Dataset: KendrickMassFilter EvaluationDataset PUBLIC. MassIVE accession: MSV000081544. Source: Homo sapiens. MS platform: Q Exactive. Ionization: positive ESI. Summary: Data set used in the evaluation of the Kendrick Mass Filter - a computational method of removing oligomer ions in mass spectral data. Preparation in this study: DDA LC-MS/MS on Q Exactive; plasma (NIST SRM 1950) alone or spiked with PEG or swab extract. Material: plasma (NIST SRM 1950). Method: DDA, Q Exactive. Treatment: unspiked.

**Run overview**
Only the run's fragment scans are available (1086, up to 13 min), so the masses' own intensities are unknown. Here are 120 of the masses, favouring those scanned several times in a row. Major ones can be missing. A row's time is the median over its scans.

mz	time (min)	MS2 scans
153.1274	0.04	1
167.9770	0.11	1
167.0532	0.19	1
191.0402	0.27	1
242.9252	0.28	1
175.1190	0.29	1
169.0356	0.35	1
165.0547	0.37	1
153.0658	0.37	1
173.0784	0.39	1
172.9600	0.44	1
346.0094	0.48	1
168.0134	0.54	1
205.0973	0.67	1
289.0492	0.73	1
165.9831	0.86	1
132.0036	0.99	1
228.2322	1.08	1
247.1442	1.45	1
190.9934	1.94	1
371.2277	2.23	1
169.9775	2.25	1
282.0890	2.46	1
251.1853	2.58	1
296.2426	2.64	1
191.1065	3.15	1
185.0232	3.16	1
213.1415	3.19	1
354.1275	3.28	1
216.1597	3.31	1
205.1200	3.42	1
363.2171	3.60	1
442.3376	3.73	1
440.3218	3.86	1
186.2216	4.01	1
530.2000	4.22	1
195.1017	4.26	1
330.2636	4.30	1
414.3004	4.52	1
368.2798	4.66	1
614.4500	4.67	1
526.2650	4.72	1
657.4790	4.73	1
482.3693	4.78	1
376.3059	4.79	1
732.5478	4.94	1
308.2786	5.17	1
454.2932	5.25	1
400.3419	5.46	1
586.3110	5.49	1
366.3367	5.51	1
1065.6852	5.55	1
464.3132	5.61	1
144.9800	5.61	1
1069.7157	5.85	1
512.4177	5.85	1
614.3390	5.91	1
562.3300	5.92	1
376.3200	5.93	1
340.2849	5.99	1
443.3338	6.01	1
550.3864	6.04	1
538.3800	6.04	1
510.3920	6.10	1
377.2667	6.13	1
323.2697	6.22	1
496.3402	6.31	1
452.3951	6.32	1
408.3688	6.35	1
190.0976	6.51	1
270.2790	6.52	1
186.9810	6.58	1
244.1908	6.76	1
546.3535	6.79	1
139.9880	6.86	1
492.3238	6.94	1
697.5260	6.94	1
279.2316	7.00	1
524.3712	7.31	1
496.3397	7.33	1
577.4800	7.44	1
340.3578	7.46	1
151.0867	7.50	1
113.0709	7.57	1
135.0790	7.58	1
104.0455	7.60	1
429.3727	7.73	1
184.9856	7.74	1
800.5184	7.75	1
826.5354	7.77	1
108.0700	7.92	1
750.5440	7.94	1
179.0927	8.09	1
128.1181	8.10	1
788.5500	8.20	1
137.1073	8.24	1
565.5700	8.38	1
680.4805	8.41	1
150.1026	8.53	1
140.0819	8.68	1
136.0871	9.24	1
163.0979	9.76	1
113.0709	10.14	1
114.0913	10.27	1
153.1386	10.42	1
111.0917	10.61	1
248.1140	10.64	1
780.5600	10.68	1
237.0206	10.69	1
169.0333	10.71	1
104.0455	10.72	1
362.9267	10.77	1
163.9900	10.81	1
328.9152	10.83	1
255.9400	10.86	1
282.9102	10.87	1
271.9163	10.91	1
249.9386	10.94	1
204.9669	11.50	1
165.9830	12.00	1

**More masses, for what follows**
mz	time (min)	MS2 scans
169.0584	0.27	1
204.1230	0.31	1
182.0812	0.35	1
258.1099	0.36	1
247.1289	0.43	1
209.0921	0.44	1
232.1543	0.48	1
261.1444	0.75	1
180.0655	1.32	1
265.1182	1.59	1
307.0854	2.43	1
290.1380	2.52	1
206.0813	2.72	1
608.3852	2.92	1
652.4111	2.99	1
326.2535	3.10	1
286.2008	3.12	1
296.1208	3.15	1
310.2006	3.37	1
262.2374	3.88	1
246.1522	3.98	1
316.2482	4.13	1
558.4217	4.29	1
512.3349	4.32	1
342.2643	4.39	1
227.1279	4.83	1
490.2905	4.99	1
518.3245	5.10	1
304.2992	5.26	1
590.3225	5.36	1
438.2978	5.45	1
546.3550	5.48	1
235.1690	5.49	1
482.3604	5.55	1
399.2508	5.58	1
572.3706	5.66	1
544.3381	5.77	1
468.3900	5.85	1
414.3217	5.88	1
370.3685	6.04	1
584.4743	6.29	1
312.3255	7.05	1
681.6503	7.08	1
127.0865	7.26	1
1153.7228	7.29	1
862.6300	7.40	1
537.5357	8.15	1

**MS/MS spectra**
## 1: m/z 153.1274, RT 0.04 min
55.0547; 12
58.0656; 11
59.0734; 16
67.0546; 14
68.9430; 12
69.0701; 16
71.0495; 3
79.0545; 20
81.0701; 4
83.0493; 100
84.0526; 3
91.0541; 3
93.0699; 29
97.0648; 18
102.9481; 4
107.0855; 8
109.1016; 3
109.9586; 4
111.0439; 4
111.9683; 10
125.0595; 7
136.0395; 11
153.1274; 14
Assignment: Losses from the precursor: C4H8 to 97.0648. [M+H]+ of C10H16O; a weak lead is 2,4-Decadienal, CCCCCC=CC=CC=O or something close to it. This scan alone may not settle the call. (p = 0.58)

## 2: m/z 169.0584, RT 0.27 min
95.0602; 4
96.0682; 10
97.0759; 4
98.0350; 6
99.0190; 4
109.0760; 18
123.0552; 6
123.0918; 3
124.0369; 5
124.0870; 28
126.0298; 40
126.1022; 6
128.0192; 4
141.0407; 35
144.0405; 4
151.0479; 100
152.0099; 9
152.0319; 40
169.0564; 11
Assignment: Losses from the precursor: NH3 to 152.0319, H2O to 151.0479. Peaks explained: 152.0319 C5H7NNaO3+, 151.0479 C5H8N2NaO2+, 124.0369 C4H7NNaO2+. Likely Glutamine, NC(=O)CCC(N)C(=O)O (C5H10N2O3, [M+Na]+). (p = 0.80).
Ranked candidates for C5H10N2O3 [M+Na]+:
Glutamine, NC(=O)CCC(N)C(=O)O 80%
none of these 20%

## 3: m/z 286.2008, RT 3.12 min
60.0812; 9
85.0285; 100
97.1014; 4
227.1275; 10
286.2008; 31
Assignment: Fragment formulas: 227.1275 C12H19O4+, 97.1014 C7H13+, 85.0285 C4H5O2+, 60.0812 C3H10N+. [M+H]+ of CAR 8:1, C15H27NO4 (rule-based lipid annotation).

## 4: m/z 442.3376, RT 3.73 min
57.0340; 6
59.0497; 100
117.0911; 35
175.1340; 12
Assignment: Peaks explained: 175.1340 C9H19O3+, 117.0911 C6H13O2+, 59.0497 C3H7O+, 57.0340 C3H5O+. Likely PPG (7), CC(O)COC(C)COC(C)COC(C)COC(C)COC(C)COC(C)CO (C21H44O8, [M+NH4]+). (p = 0.86).
Ranked candidates for C21H44O8 [M+NH4]+:
PPG (7), CC(O)COC(C)COC(C)COC(C)COC(C)COC(C)COC(C)CO 86%
CC(O)COCC(C)OCC(C)OCC(C)OCC(C)OCC(C)OCC(C)O 3%
none of these 11%

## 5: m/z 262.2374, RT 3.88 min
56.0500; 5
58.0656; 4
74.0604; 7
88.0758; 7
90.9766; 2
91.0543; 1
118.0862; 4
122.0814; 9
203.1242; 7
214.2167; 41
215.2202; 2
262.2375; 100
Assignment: Fragment formulas: 214.2167 C13H28NO+, 122.0814 C4H12NO3+, 88.0758 C4H10NO+. [M+H]+ of C14H31NO3; a weak lead is N,N-bis(2-hydroxyethyl)decan-1-amine oxide, CCCCCCCCCC[N+]([O-])(CCO)CCO or something close to it. (p = 0.63)

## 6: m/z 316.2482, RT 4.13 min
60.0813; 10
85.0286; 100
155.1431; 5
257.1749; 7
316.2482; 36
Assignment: Fragment formulas: 85.0286 C4H5O2+, 60.0813 C3H10N+. CAR 10:0, C17H33NO4, [M+H]+ (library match).

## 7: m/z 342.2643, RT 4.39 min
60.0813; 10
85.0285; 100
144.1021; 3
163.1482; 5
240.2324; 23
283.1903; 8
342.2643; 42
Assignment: Assigned product ions: 283.1903 C16H27O4+, 240.2324 C15H30NO+, 163.1482 C12H19+, 85.0285 C4H5O2+, 60.0813 C3H10N+. [M+H]+ of CAR 12:1, C19H35NO4 (rule-based lipid annotation).

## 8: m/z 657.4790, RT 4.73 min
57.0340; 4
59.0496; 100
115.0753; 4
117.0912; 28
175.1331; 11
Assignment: C33H68O12, seen as [M+H]+; assigned to PPG (11), CC(O)COC(C)COC(C)COC(C)COC(C)COC(C)COC(C)COC(C)COC(C)COC(C)COC(C)CO. (p = 0.93).
Ranked candidates for C33H68O12 [M+H]+:
PPG (11), CC(O)COC(C)COC(C)COC(C)COC(C)COC(C)COC(C)COC(C)COC(C)COC(C)COC(C)CO 93%
none of these 7%

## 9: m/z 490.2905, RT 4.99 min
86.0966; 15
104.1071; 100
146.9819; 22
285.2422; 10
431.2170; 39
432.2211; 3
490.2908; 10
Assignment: Neutral losses: C3H9N (trimethylamine) to 431.2170. Characteristic ions: 104.1071 choline. C22H46NO7P, seen as [M+Na]+: LPC 14:0.

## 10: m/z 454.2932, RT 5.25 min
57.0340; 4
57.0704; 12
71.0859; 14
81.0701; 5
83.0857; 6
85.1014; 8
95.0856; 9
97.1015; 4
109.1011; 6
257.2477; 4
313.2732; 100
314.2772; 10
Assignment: Assigned ions: 313.2732 C19H37O3+, 95.0856 C7H11+, 71.0859 C5H11+, 57.0704 C4H9+. LPE 16:0, C21H44NO7P, [M+H]+; lysophosphatidylethanolamine by its class-specific fragments.

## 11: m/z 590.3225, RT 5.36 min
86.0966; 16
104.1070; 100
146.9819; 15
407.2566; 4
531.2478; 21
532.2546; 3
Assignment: A weak lead: LPC 22:6, C30H50NO7P, [M+Na]+. (p = 0.69)

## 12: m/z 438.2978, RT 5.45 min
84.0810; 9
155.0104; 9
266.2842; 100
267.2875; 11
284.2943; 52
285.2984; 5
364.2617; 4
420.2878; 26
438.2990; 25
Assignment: LPE O-16:1, C21H44NO6P, [M+H]+ (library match).

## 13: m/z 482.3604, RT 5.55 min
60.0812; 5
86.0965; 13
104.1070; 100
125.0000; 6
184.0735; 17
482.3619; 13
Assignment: LPC O-16:0, C24H52NO6P, [M+H]+ (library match).

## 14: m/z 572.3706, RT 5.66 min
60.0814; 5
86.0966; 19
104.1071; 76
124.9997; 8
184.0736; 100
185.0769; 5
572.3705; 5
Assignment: Peaks explained: 184.0736 C5H15NO4P+, 104.1071 C5H14NO+. LPC 22:4, C30H54NO7P, [M+H]+; lysophosphatidylcholine by its class-specific fragments. Double-bond position and branching are not determined.

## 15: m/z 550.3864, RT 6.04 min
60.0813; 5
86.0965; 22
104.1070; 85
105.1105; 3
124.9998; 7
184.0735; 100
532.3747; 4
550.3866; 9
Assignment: Fragments: 184.0735 C5H15NO4P+, 104.1070 C5H14NO+. lysophosphatidylcholine; LPC 20:1; C28H56NO7P; [M+H]+.

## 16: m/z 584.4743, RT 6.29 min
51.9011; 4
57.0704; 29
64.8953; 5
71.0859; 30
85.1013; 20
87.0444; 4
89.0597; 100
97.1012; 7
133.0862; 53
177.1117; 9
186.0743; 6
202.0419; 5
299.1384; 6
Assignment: Assigned product ions: 133.0862 C6H13O3+, 89.0597 C4H9O2+, 71.0859 C5H11+, 57.0704 C4H9+. [M+NH4]+ of C30H62O9; a weak lead is CCCCCCCCCCCCCCOCCOCCOCCOCCOCCOCCOCCOCCO or something close to it. (p = 0.60)

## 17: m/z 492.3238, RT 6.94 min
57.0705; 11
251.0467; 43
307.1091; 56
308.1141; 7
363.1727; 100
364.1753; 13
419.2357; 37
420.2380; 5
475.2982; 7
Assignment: Fragment formulas: 363.1727 C20H28O4P+, 307.1091 C16H20O4P+, 251.0467 C12H12O4P+. Tentatively bis(2,4-ditert-butylphenyl) hydrogen phosphate, CC(C)(C)c1ccc(OP(=O)(O)Oc2ccc(C(C)(C)C)cc2C(C)(C)C)c(C(C)(C)C)c1 (C28H43O4P, [M+NH4]+). (p = 0.64). Likely class: Organic phosphoric acids and derivatives.
Ranked candidates for C28H43O4P [M+NH4]+:
bis(2,4-ditert-butylphenyl) hydrogen phosphate, CC(C)(C)c1ccc(OP(=O)(O)Oc2ccc(C(C)(C)C)cc2C(C)(C)C)c(C(C)(C)C)c1 64%
bis(2,6-ditert-butylphenyl) hydrogen phosphate, CC(C)(C)c1cccc(C(C)(C)C)c1OP(=O)(O)Oc1c(C(C)(C)C)cccc1C(C)(C)C 4%
bis(3,5-ditert-butylphenyl) hydrogen phosphate, CC(C)(C)c1cc(OP(=O)(O)Oc2cc(C(C)(C)C)cc(C(C)(C)C)c2)cc(C(C)(C)C)c1 3%
none of these 29%

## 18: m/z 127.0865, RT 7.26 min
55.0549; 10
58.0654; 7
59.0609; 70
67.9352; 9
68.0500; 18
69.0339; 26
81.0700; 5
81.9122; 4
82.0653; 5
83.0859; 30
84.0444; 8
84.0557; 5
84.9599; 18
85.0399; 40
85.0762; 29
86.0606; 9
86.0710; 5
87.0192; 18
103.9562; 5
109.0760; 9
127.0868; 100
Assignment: Losses from the precursor: H2O to 109.0760, C2H2O to 85.0762, C3H6 to 85.0399. Fragment formulas: 85.0762 C4H9N2+, 85.0399 C3H5N2O+, 69.0339 C4H5O+, 59.0609 C2H7N2+. Tentatively 2,4-dimethyl-4,5-dihydro-1H-pyrimidin-6-one, CC1=NC(C)CC(=O)N1 (C6H10N2O, [M+H]+). (p = 0.60).
Ranked candidates for C6H10N2O [M+H]+:
2,4-dimethyl-4,5-dihydro-1H-pyrimidin-6-one, CC1=NC(C)CC(=O)N1 60%
2-methyl-1,4,5,6-tetrahydro-1,3-diazepin-7-one, CC1=NCCCC(=O)N1 4%
none of these 36%

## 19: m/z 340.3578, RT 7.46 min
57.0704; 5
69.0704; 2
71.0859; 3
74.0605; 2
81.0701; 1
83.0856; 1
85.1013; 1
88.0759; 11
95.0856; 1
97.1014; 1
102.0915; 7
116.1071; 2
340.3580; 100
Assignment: Assigned product ions: 102.0915 C5H12NO+, 88.0759 C4H10NO+. [M+H]+ of C22H45NO; a weak lead is Docosanamide, CCCCCCCCCCCCCCCCCCCCCC(N)=O or something close to it. (p = 0.65)

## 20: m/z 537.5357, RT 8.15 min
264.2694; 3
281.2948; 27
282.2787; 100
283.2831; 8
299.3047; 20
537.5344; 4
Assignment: Fragments: 282.2787 C18H36NO+, 281.2948 C18H37N2+. [M+H]+ of C34H68N2O2; a weak lead is N-[2-(hexadecanoylamino)ethyl]hexadecanamide, CCCCCCCCCCCCCCCC(=O)NCCNC(=O)CCCCCCCCCCCCCCC or something close to it. (p = 0.68)

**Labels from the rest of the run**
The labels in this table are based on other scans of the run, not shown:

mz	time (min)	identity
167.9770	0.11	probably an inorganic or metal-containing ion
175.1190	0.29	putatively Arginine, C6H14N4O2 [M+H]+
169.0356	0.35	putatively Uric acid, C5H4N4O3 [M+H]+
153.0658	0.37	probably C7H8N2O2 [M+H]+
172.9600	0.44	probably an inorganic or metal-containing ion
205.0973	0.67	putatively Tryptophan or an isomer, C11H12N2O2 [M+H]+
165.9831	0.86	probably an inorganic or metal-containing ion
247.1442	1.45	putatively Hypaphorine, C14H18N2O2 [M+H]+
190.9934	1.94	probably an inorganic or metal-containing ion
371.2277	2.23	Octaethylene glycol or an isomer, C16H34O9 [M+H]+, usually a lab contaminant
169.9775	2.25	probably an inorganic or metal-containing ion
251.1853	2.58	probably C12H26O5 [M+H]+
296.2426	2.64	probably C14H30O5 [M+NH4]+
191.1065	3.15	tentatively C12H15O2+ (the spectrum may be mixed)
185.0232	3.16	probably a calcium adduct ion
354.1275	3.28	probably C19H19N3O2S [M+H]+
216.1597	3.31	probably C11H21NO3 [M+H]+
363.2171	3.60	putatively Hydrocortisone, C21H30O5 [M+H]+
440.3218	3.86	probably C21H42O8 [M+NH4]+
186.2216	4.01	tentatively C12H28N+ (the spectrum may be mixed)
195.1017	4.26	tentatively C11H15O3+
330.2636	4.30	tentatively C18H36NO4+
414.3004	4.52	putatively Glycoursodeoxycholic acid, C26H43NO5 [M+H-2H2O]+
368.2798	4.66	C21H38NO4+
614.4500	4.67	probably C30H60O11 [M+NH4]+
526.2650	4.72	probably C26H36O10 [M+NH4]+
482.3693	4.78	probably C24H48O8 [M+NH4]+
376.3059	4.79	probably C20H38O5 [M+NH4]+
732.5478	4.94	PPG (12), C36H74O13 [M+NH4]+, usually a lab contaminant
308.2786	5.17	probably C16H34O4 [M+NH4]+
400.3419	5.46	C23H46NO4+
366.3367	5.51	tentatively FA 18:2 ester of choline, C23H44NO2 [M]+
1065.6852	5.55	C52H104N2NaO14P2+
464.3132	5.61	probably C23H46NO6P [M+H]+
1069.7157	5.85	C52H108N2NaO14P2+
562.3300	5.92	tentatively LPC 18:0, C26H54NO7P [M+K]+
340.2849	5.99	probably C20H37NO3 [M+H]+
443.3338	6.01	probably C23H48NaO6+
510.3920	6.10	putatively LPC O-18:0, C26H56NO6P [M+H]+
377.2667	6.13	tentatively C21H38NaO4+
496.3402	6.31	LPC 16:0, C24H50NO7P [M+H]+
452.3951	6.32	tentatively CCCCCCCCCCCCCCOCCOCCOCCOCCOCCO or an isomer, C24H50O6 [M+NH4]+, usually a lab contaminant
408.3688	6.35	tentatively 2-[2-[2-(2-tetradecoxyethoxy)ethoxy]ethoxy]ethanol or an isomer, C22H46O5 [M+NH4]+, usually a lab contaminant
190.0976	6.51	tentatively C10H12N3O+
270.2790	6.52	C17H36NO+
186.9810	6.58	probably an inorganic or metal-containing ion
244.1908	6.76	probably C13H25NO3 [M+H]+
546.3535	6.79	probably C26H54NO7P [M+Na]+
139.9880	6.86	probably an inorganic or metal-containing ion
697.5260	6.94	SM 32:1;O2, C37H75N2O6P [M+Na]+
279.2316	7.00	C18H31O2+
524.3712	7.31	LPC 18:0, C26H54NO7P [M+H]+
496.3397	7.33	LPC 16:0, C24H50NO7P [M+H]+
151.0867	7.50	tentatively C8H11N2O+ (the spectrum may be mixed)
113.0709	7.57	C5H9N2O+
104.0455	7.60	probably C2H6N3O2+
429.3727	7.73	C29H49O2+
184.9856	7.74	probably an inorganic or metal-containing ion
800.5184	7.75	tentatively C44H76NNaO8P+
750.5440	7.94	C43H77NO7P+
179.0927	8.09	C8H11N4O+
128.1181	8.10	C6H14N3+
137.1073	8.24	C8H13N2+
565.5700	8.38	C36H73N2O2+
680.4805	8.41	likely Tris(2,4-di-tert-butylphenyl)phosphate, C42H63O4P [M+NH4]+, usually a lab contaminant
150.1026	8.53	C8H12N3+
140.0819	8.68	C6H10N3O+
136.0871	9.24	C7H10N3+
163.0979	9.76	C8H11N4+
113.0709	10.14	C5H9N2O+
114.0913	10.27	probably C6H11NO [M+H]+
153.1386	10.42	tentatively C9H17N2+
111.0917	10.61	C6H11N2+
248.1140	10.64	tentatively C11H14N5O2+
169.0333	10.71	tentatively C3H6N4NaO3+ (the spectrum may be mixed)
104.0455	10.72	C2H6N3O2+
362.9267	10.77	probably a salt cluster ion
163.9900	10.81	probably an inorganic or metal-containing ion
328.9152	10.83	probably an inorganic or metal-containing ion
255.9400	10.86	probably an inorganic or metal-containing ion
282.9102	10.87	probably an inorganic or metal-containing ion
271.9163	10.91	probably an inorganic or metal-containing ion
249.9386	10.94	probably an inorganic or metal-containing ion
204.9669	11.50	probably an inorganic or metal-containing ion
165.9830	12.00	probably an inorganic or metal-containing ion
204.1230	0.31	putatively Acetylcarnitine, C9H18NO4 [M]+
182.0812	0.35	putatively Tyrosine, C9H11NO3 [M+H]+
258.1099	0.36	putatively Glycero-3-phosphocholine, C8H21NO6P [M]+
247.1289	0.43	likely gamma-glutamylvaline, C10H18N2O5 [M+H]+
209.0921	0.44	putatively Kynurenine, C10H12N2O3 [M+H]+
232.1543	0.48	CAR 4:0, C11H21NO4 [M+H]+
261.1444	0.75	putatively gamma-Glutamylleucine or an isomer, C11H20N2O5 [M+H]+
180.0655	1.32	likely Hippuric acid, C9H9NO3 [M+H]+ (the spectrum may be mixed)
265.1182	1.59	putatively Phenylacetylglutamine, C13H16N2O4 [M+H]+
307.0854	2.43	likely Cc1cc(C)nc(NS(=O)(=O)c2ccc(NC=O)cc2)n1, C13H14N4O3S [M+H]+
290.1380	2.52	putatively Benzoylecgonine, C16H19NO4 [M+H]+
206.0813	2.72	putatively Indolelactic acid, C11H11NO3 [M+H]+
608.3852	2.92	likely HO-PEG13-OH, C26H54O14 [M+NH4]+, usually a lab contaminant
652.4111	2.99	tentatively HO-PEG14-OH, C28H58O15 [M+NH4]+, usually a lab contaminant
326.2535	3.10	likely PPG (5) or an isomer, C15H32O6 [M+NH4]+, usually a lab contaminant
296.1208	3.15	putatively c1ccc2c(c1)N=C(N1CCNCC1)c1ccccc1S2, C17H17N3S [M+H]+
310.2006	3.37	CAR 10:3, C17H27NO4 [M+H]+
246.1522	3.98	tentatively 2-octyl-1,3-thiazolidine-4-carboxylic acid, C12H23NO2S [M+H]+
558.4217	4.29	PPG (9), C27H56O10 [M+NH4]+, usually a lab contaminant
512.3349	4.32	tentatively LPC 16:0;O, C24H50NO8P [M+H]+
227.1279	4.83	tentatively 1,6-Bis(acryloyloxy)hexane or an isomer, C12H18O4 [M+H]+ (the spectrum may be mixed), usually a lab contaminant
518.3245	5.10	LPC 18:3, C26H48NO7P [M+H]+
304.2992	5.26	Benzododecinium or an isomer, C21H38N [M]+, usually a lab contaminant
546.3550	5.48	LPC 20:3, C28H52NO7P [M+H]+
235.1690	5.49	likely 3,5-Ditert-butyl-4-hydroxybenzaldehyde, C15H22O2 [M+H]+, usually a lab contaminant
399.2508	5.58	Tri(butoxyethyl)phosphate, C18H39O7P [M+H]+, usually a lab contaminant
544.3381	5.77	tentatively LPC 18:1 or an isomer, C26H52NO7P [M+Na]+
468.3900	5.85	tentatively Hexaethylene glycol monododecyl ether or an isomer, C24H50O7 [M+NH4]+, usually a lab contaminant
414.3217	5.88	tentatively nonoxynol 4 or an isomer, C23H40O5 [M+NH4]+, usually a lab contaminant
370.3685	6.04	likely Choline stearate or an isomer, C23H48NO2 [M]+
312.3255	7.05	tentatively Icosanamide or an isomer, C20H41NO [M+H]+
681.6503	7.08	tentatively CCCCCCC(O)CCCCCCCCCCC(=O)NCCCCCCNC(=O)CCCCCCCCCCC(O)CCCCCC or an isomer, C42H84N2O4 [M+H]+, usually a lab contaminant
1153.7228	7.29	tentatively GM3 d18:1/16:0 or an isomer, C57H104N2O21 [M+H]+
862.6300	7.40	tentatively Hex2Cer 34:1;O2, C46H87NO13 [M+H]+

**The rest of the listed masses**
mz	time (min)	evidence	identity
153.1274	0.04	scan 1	tentatively 2,4-Decadienal or an isomer, C10H16O [M+H]+
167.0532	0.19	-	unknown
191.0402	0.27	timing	probably [M+2Na-H]+ of the molecule that gives 169.0584 (likely Glutamine)
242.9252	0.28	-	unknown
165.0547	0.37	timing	probably [M+H-NH3]+ of the molecule that gives 182.0812 (putatively Tyrosine)
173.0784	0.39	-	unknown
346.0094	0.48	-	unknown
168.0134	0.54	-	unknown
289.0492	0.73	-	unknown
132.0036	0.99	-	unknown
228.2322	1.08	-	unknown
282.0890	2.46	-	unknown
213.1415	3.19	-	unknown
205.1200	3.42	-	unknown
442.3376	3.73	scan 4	likely PPG (7), C21H44O8 [M+NH4]+, usually a lab contaminant
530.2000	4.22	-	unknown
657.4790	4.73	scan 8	PPG (11), C33H68O12 [M+H]+, usually a lab contaminant
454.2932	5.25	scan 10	LPE 16:0, C21H44NO7P [M+H]+
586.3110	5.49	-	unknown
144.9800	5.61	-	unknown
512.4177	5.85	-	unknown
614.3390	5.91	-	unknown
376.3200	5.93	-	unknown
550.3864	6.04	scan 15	LPC 20:1, C28H56NO7P [M+H]+
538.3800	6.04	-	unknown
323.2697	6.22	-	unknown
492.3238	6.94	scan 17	tentatively bis(2,4-ditert-butylphenyl) hydrogen phosphate, C28H43O4P [M+NH4]+, usually a lab contaminant
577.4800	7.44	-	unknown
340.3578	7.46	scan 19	tentatively Docosanamide or an isomer, C22H45NO [M+H]+, usually a lab contaminant
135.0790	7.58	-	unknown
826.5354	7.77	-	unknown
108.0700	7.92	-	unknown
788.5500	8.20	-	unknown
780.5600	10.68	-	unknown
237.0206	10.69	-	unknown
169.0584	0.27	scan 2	likely Glutamine, C5H10N2O3 [M+Na]+
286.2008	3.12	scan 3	CAR 8:1, C15H27NO4 [M+H]+
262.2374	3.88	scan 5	tentatively N,N-bis(2-hydroxyethyl)decan-1-amine oxide or an isomer, C14H31NO3 [M+H]+, usually a lab contaminant
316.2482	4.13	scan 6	putatively CAR 10:0, C17H33NO4 [M+H]+
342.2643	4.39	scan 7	CAR 12:1, C19H35NO4 [M+H]+
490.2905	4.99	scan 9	putatively LPC 14:0, C22H46NO7P [M+Na]+
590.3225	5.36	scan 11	tentatively LPC 22:6, C30H50NO7P [M+Na]+
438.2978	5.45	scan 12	putatively LPE O-16:1, C21H44NO6P [M+H]+
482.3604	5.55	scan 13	putatively LPC O-16:0, C24H52NO6P [M+H]+
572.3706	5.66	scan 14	LPC 22:4, C30H54NO7P [M+H]+
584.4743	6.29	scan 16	tentatively CCCCCCCCCCCCCCOCCOCCOCCOCCOCCOCCOCCOCCO or an isomer, C30H62O9 [M+NH4]+, usually a lab contaminant
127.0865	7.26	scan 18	tentatively 2,4-dimethyl-4,5-dihydro-1H-pyrimidin-6-one, C6H10N2O [M+H]+
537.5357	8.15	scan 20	tentatively N-[2-(hexadecanoylamino)ethyl]hexadecanamide or an isomer, C34H68N2O2 [M+H]+, usually a lab contaminant

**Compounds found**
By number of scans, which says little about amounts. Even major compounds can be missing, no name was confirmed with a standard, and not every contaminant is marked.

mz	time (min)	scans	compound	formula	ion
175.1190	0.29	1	putatively Arginine	C6H14N4O2	[M+H]+
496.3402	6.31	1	LPC 16:0	C24H50NO7P	[M+H]+
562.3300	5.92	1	tentatively LPC 18:0	C26H54NO7P	[M+K]+
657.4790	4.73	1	PPG (11), usually a lab contaminant	C33H68O12	[M+H]+
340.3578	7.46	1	tentatively Docosanamide or an isomer, usually a lab contaminant	C22H45NO	[M+H]+
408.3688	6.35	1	tentatively 2-[2-[2-(2-tetradecoxyethoxy)ethoxy]ethoxy]ethanol or an isomer, usually a lab contaminant	C22H46O5	[M+NH4]+
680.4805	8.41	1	likely Tris(2,4-di-tert-butylphenyl)phosphate, usually a lab contaminant	C42H63O4P	[M+NH4]+
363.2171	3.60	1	putatively Hydrocortisone	C21H30O5	[M+H]+
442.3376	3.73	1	likely PPG (7), usually a lab contaminant	C21H44O8	[M+NH4]+
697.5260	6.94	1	SM 32:1;O2	C37H75N2O6P	[M+Na]+
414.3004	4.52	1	putatively Glycoursodeoxycholic acid	C26H43NO5	[M+H-2H2O]+
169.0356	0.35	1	putatively Uric acid	C5H4N4O3	[M+H]+
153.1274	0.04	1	tentatively 2,4-Decadienal or an isomer	C10H16O	[M+H]+
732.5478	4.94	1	PPG (12), usually a lab contaminant	C36H74O13	[M+NH4]+
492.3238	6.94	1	tentatively bis(2,4-ditert-butylphenyl) hydrogen phosphate, usually a lab contaminant	C28H43O4P	[M+NH4]+
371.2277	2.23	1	Octaethylene glycol or an isomer, usually a lab contaminant	C16H34O9	[M+H]+
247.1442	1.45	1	putatively Hypaphorine	C14H18N2O2	[M+H]+
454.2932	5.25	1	LPE 16:0	C21H44NO7P	[M+H]+
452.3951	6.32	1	tentatively CCCCCCCCCCCCCCOCCOCCOCCOCCOCCO or an isomer, usually a lab contaminant	C24H50O6	[M+NH4]+
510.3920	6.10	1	putatively LPC O-18:0	C26H56NO6P	[M+H]+
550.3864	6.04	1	LPC 20:1	C28H56NO7P	[M+H]+
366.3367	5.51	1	tentatively FA 18:2 ester of choline	C23H44NO2	[M]+
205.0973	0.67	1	putatively Tryptophan or an isomer	C11H12N2O2	[M+H]+
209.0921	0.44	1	putatively Kynurenine	C10H12N2O3	[M+H]+
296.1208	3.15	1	putatively c1ccc2c(c1)N=C(N1CCNCC1)c1ccccc1S2	C17H17N3S	[M+H]+
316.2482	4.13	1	putatively CAR 10:0	C17H33NO4	[M+H]+
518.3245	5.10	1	LPC 18:3	C26H48NO7P	[M+H]+
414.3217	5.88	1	tentatively nonoxynol 4 or an isomer, usually a lab contaminant	C23H40O5	[M+NH4]+
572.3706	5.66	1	LPC 22:4	C30H54NO7P	[M+H]+
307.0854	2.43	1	likely Cc1cc(C)nc(NS(=O)(=O)c2ccc(NC=O)cc2)n1	C13H14N4O3S	[M+H]+
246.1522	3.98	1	tentatively 2-octyl-1,3-thiazolidine-4-carboxylic acid	C12H23NO2S	[M+H]+
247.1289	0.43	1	likely gamma-glutamylvaline	C10H18N2O5	[M+H]+
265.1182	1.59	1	putatively Phenylacetylglutamine	C13H16N2O4	[M+H]+
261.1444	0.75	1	putatively gamma-Glutamylleucine or an isomer	C11H20N2O5	[M+H]+
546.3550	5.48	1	LPC 20:3	C28H52NO7P	[M+H]+
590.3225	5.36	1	tentatively LPC 22:6	C30H50NO7P	[M+Na]+
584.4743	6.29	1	tentatively CCCCCCCCCCCCCCOCCOCCOCCOCCOCCOCCOCCOCCO or an isomer, usually a lab contaminant	C30H62O9	[M+NH4]+
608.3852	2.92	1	likely HO-PEG13-OH, usually a lab contaminant	C26H54O14	[M+NH4]+
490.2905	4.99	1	putatively LPC 14:0	C22H46NO7P	[M+Na]+
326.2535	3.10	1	likely PPG (5) or an isomer, usually a lab contaminant	C15H32O6	[M+NH4]+
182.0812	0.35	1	putatively Tyrosine	C9H11NO3	[M+H]+
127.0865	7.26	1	tentatively 2,4-dimethyl-4,5-dihydro-1H-pyrimidin-6-one	C6H10N2O	[M+H]+
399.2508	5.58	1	Tri(butoxyethyl)phosphate, usually a lab contaminant	C18H39O7P	[M+H]+
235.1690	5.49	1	likely 3,5-Ditert-butyl-4-hydroxybenzaldehyde, usually a lab contaminant	C15H22O2	[M+H]+
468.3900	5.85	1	tentatively Hexaethylene glycol monododecyl ether or an isomer, usually a lab contaminant	C24H50O7	[M+NH4]+
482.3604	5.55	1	putatively LPC O-16:0	C24H52NO6P	[M+H]+
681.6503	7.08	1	tentatively CCCCCCC(O)CCCCCCCCCCC(=O)NCCCCCCNC(=O)CCCCCCCCCCC(O)CCCCCC or an isomer, usually a lab contaminant	C42H84N2O4	[M+H]+
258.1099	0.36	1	putatively Glycero-3-phosphocholine	C8H21NO6P	[M]+
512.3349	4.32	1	tentatively LPC 16:0;O	C24H50NO8P	[M+H]+
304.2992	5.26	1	Benzododecinium or an isomer, usually a lab contaminant	C21H38N	[M]+
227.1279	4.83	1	tentatively 1,6-Bis(acryloyloxy)hexane or an isomer (the spectrum may be mixed), usually a lab contaminant	C12H18O4	[M+H]+
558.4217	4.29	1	PPG (9), usually a lab contaminant	C27H56O10	[M+NH4]+
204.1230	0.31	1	putatively Acetylcarnitine	C9H18NO4	[M]+
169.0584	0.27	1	likely Glutamine	C5H10N2O3	[M+Na]+
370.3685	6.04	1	likely Choline stearate or an isomer	C23H48NO2	[M]+
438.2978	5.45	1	putatively LPE O-16:1	C21H44NO6P	[M+H]+
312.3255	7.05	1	tentatively Icosanamide or an isomer	C20H41NO	[M+H]+
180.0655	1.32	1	likely Hippuric acid (the spectrum may be mixed)	C9H9NO3	[M+H]+
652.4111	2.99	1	tentatively HO-PEG14-OH, usually a lab contaminant	C28H58O15	[M+NH4]+
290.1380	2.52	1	putatively Benzoylecgonine	C16H19NO4	[M+H]+
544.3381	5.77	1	tentatively LPC 18:1 or an isomer	C26H52NO7P	[M+Na]+
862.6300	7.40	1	tentatively Hex2Cer 34:1;O2	C46H87NO13	[M+H]+
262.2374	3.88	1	tentatively N,N-bis(2-hydroxyethyl)decan-1-amine oxide or an isomer, usually a lab contaminant	C14H31NO3	[M+H]+
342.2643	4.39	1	CAR 12:1	C19H35NO4	[M+H]+
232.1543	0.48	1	CAR 4:0	C11H21NO4	[M+H]+
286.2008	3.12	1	CAR 8:1	C15H27NO4	[M+H]+
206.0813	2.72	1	putatively Indolelactic acid	C11H11NO3	[M+H]+
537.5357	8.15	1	tentatively N-[2-(hexadecanoylamino)ethyl]hexadecanamide or an isomer, usually a lab contaminant	C34H68N2O2	[M+H]+
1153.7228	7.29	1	tentatively GM3 d18:1/16:0 or an isomer	C57H104N2O21	[M+H]+
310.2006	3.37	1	CAR 10:3	C17H27NO4	[M+H]+